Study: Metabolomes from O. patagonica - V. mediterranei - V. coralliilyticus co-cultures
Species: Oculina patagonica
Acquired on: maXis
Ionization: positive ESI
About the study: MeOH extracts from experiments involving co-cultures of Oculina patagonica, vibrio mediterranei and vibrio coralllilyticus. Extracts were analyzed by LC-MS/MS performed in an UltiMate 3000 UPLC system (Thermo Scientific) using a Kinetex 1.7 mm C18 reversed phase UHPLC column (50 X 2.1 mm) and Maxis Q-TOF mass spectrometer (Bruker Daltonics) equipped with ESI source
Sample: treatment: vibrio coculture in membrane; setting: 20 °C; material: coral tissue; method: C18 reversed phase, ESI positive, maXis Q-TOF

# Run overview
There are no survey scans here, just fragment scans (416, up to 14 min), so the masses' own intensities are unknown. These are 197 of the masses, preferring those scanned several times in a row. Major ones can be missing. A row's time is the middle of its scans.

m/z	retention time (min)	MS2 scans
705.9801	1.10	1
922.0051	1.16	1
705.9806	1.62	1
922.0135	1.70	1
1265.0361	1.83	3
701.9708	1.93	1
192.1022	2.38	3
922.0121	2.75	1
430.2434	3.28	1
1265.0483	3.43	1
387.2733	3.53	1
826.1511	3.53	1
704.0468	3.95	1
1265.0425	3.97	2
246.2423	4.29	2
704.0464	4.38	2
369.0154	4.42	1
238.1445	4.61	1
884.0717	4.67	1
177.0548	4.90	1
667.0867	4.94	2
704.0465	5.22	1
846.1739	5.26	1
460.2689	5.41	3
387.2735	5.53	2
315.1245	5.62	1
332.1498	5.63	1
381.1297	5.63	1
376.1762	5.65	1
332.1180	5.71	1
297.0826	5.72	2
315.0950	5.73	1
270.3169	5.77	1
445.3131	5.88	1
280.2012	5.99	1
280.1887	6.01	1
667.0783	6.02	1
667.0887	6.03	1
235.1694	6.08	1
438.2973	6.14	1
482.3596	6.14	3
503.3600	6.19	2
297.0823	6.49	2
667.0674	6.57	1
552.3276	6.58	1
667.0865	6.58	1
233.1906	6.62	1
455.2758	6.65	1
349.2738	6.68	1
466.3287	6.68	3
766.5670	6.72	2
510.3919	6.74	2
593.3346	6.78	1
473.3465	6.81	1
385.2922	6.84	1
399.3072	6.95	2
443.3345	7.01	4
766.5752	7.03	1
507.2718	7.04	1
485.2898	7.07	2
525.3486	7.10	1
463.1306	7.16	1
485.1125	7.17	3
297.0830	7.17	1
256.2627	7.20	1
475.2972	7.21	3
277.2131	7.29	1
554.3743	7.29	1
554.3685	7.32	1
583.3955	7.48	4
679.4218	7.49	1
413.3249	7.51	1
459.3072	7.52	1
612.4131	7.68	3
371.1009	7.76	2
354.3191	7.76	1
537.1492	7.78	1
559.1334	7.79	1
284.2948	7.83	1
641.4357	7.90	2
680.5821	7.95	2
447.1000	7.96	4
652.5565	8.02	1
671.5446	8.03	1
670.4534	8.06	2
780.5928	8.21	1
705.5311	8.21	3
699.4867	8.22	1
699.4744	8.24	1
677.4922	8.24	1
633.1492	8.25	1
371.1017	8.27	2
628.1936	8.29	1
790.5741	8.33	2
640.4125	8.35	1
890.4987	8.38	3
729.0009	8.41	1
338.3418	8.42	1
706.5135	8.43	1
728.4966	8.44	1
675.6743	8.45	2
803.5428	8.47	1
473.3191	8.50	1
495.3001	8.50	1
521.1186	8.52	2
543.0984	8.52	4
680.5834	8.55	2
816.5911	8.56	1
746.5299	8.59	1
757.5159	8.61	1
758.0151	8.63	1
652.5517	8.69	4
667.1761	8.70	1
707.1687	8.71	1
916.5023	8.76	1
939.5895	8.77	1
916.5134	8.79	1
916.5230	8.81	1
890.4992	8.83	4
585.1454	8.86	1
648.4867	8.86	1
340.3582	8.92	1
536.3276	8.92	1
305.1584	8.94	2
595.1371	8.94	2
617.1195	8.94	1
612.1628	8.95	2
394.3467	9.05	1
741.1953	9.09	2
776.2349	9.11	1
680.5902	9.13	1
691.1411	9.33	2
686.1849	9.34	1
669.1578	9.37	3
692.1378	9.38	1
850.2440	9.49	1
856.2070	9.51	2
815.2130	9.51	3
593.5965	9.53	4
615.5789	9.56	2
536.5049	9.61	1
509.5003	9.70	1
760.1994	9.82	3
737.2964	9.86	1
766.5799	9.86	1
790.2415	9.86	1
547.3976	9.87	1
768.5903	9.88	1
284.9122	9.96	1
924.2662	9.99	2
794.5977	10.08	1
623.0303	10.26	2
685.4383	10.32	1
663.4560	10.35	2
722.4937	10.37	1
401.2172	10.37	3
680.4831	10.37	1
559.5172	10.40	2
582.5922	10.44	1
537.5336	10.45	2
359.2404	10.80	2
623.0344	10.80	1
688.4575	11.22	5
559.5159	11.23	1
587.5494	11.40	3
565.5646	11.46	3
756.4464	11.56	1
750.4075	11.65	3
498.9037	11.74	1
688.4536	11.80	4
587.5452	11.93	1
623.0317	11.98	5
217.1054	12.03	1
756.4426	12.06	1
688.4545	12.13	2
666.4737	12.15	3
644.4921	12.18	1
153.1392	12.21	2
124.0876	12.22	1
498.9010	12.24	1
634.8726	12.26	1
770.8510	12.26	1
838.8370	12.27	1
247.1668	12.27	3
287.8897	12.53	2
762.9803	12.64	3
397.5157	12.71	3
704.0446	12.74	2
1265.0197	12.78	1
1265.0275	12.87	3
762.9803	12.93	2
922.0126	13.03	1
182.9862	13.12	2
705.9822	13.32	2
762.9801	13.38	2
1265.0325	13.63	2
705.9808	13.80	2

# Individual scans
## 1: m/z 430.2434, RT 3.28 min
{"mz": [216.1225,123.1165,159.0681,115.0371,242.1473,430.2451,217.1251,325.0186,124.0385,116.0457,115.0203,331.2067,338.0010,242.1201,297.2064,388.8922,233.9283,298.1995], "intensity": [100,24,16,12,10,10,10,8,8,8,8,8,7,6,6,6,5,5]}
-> [M+H]+ of C21H35NO8, probably COC(=O)CCC(=O)OCCN1C(C)(C)CC(OC(=O)CCC(=O)OC)CC1(C)C. This scan alone may not settle the call.
Annotated peaks:
123.1165 C9H15+
124.0385 C6H6NO2+
216.1225 C10H18NO4+
297.2064 C17H29O4+
298.1995 C16H28NO4+
430.2451 C21H36NO8+ (precursor)
Chance of each structure for C21H35NO8 [M+H]+:
COC(=O)CCC(=O)OCCN1C(C)(C)CC(OC(=O)CCC(=O)OC)CC1(C)C, p=73%
something else, p=27%

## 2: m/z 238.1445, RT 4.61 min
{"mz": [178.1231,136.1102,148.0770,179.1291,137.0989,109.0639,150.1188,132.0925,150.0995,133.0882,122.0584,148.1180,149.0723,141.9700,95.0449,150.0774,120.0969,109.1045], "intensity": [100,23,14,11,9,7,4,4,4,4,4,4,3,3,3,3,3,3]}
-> C13H20NO3+; most likely C13H19NO3 as [M+H]+. No structure assigned. This scan alone may not settle the call.
Annotated peaks:
109.0639 C7H9O+
148.0770 C9H10NO+
178.1231 C11H16NO+

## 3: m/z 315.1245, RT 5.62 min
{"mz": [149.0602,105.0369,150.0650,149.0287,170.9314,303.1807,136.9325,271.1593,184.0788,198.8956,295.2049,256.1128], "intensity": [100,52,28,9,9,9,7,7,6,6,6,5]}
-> [M+H]+ of C18H18O5, probably Diethylene glycol dibenzoate, O=C(OCCOCCOC(=O)c1ccccc1)c1ccccc1. This scan alone may not settle the call.
Annotated peaks:
149.0602 C9H9O2+
Chance of each structure for C18H18O5 [M+H]+:
Diethylene glycol dibenzoate, O=C(OCCOCCOC(=O)c1ccccc1)c1ccccc1, p=87%
something else, p=13%

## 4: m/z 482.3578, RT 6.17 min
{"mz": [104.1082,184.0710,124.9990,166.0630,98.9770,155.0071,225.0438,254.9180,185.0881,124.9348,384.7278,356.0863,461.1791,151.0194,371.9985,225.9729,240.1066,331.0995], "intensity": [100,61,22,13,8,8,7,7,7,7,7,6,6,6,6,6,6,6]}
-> Likely the lipid LPC O-16:0 (C24H52NO6P, [M+H]+). This scan alone may not settle the call.
Annotated peaks:
104.1082 C5H14NO+
124.9990 C2H6O4P+
166.0630 C5H13NO3P+

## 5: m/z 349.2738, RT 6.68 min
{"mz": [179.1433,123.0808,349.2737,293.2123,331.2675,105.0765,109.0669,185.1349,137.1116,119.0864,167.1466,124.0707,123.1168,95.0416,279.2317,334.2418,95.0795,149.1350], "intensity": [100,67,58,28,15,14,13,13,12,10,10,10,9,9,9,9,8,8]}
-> C22H37O3+; most likely C22H36O3 as [M+H]+. No structure assigned.
Annotated peaks:
119.0864 C9H11+
123.0808 C8H11O+
123.1168 C9H15+
179.1433 C12H19O+
279.2317 C18H31O2+
293.2123 C18H29O3+
349.2737 C22H37O3+ (precursor)
Chance of each structure for C22H36O3 [M+H]+:
CCCC=Cc1oc(CCCCCCCCCCC(=O)O)c(C)c1C, p=19%
12,15-Epoxy-13,14-dimethyleicosa-10,12,14-trienoic acid, CCCCCc1oc(C=CCCCCCCCCC(=O)O)c(C)c1C, p=13%
6,13-dihydroxy-19-methylhenicosa-7,9,11,17-tetraen-2-one, CCC(C)C=CCCCC(O)C=CC=CC=CC(O)CCCC(C)=O, p=5%
something else, p=63%

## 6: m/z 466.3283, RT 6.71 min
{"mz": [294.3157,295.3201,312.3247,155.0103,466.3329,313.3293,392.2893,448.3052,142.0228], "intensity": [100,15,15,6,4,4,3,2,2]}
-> Lipid LPE O-18:1 (C23H48NO6P, [M+H]+), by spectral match. (ether lysophosphatidylethanolamine).
Annotated peaks:
155.0103 C3H8O5P+
294.3157 C20H40N+
312.3247 C20H42NO+
466.3329 C23H49NO6P+ (precursor)

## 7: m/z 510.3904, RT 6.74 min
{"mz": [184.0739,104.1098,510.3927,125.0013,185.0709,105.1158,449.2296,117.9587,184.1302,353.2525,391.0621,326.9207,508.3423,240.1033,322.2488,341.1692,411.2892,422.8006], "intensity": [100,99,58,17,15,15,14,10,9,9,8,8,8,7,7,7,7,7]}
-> C26H57NO6P+; most likely C26H56NO6P as [M+H]+. No structure assigned.

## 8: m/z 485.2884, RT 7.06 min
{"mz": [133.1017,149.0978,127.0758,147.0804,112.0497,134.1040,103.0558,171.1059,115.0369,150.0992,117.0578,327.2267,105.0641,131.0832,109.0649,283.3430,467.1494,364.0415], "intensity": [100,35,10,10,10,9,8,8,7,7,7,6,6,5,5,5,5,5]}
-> [M+H]+ of C29H40O6, probably CCCc1ccc(C2OC(C(O)CO)C3OC(c4ccc(CCC)cc4)OC(CCC)C3O2)cc1.
Annotated peaks:
109.0649 C7H9O+
127.0758 C7H11O2+
133.1017 C10H13+
147.0804 C10H11O+
Chance of each structure for C29H40O6 [M+H]+:
CCCc1ccc(C2OC(C(O)CO)C3OC(c4ccc(CCC)cc4)OC(CCC)C3O2)cc1, p=83%
something else, p=17%

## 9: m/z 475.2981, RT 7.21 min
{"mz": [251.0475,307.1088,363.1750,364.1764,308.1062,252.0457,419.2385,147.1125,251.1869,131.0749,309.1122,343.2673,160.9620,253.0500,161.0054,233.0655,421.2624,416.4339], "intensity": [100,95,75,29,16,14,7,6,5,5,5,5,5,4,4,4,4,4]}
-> C28H44O4P+; most likely C28H43O4P as [M+H]+. No structure assigned. Likely class: Organic phosphoric acids and derivatives.
Annotated peaks:
307.1088 C16H20O4P+
363.1750 C20H28O4P+
419.2385 C24H36O4P+

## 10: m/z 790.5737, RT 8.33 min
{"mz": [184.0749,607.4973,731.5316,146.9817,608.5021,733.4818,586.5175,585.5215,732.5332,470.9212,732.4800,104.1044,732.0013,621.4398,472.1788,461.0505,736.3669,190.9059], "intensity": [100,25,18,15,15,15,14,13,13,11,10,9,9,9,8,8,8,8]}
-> Likely the lipid PC O-38:6;O (C46H82NO8P, [M+H-H2O]+).
Annotated peaks:
586.5175 C38H68NO3+
732.5332 C43H75NO6P+

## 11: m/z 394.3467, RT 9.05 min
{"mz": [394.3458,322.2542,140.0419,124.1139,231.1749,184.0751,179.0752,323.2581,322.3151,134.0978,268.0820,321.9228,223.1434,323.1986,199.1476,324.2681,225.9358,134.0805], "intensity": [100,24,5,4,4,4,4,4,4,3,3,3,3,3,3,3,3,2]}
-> [M+H]+ of C28H43N; a weak lead is DODPA, CC(C)(C)CC(C)(C)c1ccc(Nc2ccc(C(C)(C)CC(C)(C)C)cc2)cc1 or something close to it.

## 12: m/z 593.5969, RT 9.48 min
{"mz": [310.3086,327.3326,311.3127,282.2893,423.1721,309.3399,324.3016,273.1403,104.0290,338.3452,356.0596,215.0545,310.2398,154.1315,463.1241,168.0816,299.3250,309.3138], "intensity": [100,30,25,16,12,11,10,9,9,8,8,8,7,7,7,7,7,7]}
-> C38H77N2O2+; most likely C38H76N2O2 as [M+H]+. No structure assigned. Likely class: Fatty Acyls.
Annotated peaks:
309.3138 C21H41O+
310.3086 C20H40NO+
Chance of each structure for C38H76N2O2 [M+H]+:
CCCCCCCCCCCCCCCCCC(=O)NCCNC(=O)CCCCCCCCCCCCCCCCC, p=38%
CC(C)CCCCCCCCCCCCCCC(=O)NCCNC(=O)CCCCCCCCCCCCCCC(C)C, p=12%
something else, p=50%

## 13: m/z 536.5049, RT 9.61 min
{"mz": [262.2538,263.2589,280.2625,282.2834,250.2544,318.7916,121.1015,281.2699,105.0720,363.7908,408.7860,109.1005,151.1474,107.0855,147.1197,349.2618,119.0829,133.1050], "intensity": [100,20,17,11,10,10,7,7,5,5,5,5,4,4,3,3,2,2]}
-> Tentatively the lipid Cer 34:2;O2 (C34H65NO3, [M+H]+).
Annotated peaks:
107.0855 C8H11+
109.1005 C8H13+
121.1015 C9H13+
151.1474 C11H19+
250.2544 C17H32N+
262.2538 C18H32N+
280.2625 C18H34NO+

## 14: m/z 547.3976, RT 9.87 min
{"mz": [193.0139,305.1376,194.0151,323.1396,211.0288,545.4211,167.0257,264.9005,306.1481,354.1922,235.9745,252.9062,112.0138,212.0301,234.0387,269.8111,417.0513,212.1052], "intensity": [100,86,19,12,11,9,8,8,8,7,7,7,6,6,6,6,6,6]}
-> C33H55O6+; most likely C33H54O6 as [M+H]+. No structure assigned. Likely class: Benzene and substituted derivatives.
Annotated peaks:
193.0139 C9H5O5+
305.1376 C17H21O5+
Chance of each structure for C33H54O6 [M+H]+:
trioctyl benzene-1,2,4-tricarboxylate, CCCCCCCCOC(=O)c1ccc(C(=O)OCCCCCCCC)c(C(=O)OCCCCCCCC)c1, p=34%
Tris(2-ethylhexyl)trimellitate, CCCCC(CC)COC(=O)c1ccc(C(=O)OCC(CC)CCCC)c(C(=O)OCC(CC)CCCC)c1, p=28%
something else, p=38%

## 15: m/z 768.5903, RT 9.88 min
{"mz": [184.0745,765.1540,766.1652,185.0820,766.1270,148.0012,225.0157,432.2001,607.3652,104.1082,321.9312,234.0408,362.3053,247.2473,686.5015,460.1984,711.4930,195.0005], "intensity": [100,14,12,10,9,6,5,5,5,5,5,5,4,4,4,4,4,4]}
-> Level 3: PC O-36:4 | C44H82NO7P | [M+H]+. Only the total of carbons and double bonds is known.
Annotated peaks:
104.1082 C5H14NO+
185.0820 C9H13O4+
225.0157 C6H10O7P+
362.3053 C23H40NO2+

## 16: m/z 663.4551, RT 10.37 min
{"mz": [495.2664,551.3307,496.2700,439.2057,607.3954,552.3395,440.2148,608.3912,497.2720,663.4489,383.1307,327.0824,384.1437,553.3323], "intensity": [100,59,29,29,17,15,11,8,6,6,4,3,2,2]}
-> [M+H]+, C42H63O4P, CC(C)(C)c1ccc(OP(=O)(Oc2ccc(C(C)(C)C)cc2C(C)(C)C)Oc2ccc(C(C)(C)C)cc2C(C)(C)C)c(C(C)(C)C)c1, Tris(2,4-di-tert-butylphenyl)phosphate [level 2]. (Organic phosphoric acids and derivatives).
Annotated peaks:
439.2057 C26H32O4P+
495.2664 C30H40O4P+
551.3307 C34H48O4P+
607.3954 C38H56O4P+
663.4489 C42H64O4P+ (precursor)

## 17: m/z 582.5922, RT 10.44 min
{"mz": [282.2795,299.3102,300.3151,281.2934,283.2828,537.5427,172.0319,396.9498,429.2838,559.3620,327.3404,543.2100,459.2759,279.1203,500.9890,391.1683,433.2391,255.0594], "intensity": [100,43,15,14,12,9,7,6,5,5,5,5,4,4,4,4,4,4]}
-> [M+NH4]+ of C36H72N2O2; a weak lead is N-[2-(hexadecanoylamino)ethyl]octadecanamide, CCCCCCCCCCCCCCCCCC(=O)NCCNC(=O)CCCCCCCCCCCCCCC or something close to it. This scan alone may not settle the call.
Annotated peaks:
281.2934 C18H37N2+
282.2795 C18H36NO+

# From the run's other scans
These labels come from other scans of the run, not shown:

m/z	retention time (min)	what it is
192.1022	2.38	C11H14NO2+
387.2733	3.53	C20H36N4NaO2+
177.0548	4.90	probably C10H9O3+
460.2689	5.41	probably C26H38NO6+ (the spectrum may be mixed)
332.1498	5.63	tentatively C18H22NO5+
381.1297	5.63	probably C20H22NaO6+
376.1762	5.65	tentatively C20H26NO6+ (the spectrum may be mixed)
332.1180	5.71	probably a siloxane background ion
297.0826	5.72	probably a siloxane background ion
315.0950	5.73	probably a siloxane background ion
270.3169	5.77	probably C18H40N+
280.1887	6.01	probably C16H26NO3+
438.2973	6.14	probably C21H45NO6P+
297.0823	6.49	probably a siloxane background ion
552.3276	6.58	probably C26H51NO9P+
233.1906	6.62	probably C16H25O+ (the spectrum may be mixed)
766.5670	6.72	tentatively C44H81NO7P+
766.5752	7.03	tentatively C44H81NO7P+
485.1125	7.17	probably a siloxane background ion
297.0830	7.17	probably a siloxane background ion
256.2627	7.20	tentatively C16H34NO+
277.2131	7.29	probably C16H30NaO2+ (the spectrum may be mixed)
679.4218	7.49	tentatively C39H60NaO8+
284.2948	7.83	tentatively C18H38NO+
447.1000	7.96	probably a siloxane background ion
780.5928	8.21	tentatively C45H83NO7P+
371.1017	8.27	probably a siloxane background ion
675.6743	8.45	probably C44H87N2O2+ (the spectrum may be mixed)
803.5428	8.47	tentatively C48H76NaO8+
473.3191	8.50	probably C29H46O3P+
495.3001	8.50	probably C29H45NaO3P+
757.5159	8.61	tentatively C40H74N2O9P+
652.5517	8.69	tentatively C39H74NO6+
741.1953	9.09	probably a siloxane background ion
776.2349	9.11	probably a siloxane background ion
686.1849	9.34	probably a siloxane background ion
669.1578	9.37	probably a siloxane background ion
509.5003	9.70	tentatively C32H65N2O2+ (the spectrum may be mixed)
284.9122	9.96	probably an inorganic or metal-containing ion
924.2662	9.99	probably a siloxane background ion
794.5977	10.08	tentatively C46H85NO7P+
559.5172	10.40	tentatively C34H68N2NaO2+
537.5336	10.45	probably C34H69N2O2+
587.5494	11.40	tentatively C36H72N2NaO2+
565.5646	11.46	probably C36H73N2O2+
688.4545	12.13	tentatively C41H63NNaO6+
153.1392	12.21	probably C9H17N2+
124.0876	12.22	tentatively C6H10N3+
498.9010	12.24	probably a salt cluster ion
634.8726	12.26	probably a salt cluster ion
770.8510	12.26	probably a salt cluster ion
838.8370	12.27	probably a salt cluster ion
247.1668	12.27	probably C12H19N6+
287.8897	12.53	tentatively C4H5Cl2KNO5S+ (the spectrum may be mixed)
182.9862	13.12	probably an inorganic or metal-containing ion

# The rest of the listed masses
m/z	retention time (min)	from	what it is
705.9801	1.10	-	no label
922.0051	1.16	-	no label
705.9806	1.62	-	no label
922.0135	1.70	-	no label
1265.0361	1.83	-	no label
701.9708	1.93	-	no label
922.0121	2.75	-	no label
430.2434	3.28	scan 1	likely COC(=O)CCC(=O)OCCN1C(C)(C)CC(OC(=O)CCC(=O)OC)CC1(C)C, C21H35NO8 [M+H]+, usually a lab contaminant
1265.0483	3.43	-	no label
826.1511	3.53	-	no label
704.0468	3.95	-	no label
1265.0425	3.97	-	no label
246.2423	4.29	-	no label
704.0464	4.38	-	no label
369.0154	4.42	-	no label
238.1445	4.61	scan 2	probably C13H19NO3 [M+H]+
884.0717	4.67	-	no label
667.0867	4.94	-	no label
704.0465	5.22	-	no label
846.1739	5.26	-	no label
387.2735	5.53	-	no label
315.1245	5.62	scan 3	likely Diethylene glycol dibenzoate, C18H18O5 [M+H]+, usually a lab contaminant
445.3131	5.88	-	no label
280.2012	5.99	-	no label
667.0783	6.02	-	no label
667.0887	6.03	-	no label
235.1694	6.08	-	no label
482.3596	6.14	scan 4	likely LPC O-16:0, C24H52NO6P [M+H]+
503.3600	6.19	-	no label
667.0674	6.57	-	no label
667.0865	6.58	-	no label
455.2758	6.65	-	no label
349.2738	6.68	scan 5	probably C22H36O3 [M+H]+
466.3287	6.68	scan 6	putatively LPE O-18:1, C23H48NO6P [M+H]+
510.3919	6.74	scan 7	probably C26H56NO6P [M+H]+
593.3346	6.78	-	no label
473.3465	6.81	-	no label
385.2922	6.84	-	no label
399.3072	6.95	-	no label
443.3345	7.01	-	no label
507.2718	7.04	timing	probably [M+Na]+ of the molecule that gives 485.2898 (C29H40O6)
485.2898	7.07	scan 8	likely CCCc1ccc(C2OC(C(O)CO)C3OC(c4ccc(CCC)cc4)OC(CCC)C3O2)cc1, C29H40O6 [M+H]+
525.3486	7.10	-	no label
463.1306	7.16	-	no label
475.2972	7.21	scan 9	probably C28H43O4P [M+H]+
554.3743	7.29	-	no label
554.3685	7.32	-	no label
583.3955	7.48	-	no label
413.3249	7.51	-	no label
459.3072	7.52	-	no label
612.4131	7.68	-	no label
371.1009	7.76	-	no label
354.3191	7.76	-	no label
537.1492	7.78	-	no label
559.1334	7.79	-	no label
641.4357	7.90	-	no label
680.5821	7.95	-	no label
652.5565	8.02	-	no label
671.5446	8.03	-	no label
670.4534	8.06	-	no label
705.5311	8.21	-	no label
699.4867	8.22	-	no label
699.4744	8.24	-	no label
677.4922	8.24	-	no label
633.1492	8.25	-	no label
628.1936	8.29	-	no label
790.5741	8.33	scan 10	likely PC O-38:6;O, C46H82NO8P [M+H-H2O]+
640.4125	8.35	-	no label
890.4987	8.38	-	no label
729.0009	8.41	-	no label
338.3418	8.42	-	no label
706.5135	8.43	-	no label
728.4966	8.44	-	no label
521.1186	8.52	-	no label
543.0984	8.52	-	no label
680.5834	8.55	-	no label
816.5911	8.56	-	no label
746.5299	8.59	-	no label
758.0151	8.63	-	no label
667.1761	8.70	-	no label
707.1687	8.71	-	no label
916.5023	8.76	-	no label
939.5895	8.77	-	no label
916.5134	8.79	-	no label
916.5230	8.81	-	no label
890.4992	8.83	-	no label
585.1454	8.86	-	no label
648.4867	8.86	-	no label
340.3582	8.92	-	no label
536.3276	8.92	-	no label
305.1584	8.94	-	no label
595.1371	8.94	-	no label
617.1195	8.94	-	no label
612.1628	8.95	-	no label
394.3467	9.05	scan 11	tentatively DODPA or an isomer, C28H43N [M+H]+, usually a lab contaminant
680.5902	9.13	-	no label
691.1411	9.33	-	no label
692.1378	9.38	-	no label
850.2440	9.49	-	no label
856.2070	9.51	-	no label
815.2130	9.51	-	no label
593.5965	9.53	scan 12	probably C38H76N2O2 [M+H]+
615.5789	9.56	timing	probably [M+Na]+ of the molecule that gives 593.5965 (C38H76N2O2)
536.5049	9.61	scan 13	tentatively Cer 34:2;O2, C34H65NO3 [M+H]+
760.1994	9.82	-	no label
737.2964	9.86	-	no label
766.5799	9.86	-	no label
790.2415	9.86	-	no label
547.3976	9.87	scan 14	probably C33H54O6 [M+H]+
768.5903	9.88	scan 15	PC O-36:4, C44H82NO7P [M+H]+
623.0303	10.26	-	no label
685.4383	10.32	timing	probably [M+Na]+ of the molecule that gives 663.4560 (putatively Tris(2,4-di-tert-butylphenyl)phosphate), usually a lab contaminant
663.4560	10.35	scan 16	putatively Tris(2,4-di-tert-butylphenyl)phosphate, C42H63O4P [M+H]+, usually a lab contaminant
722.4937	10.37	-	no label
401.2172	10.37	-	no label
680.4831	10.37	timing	probably [M+NH4]+ of the molecule that gives 663.4560 (putatively Tris(2,4-di-tert-butylphenyl)phosphate), usually a lab contaminant
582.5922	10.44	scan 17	tentatively N-[2-(hexadecanoylamino)ethyl]octadecanamide or an isomer, C36H72N2O2 [M+NH4]+, usually a lab contaminant
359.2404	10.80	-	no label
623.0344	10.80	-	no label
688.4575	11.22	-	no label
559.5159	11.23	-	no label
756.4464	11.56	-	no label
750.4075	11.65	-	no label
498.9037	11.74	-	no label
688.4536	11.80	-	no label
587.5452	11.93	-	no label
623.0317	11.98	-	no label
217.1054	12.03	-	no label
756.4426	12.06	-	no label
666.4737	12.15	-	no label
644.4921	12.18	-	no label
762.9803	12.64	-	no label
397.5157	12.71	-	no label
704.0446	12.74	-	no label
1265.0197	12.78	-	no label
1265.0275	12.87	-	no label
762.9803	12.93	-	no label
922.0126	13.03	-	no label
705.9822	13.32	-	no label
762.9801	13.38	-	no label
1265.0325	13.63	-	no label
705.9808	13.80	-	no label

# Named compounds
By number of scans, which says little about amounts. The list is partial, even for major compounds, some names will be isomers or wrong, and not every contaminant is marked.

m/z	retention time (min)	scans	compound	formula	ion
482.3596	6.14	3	likely LPC O-16:0	C24H52NO6P	[M+H]+
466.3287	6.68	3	putatively LPE O-18:1	C23H48NO6P	[M+H]+
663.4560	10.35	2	putatively Tris(2,4-di-tert-butylphenyl)phosphate, usually a lab contaminant	C42H63O4P	[M+H]+
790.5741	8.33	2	likely PC O-38:6;O	C46H82NO8P	[M+H-H2O]+
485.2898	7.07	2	likely CCCc1ccc(C2OC(C(O)CO)C3OC(c4ccc(CCC)cc4)OC(CCC)C3O2)cc1	C29H40O6	[M+H]+
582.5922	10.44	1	tentatively N-[2-(hexadecanoylamino)ethyl]octadecanamide or an isomer, usually a lab contaminant	C36H72N2O2	[M+NH4]+
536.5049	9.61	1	tentatively Cer 34:2;O2	C34H65NO3	[M+H]+
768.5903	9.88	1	PC O-36:4	C44H82NO7P	[M+H]+
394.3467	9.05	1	tentatively DODPA or an isomer, usually a lab contaminant	C28H43N	[M+H]+
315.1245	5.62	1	likely Diethylene glycol dibenzoate, usually a lab contaminant	C18H18O5	[M+H]+
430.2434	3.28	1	likely COC(=O)CCC(=O)OCCN1C(C)(C)CC(OC(=O)CCC(=O)OC)CC1(C)C, usually a lab contaminant	C21H35NO8	[M+H]+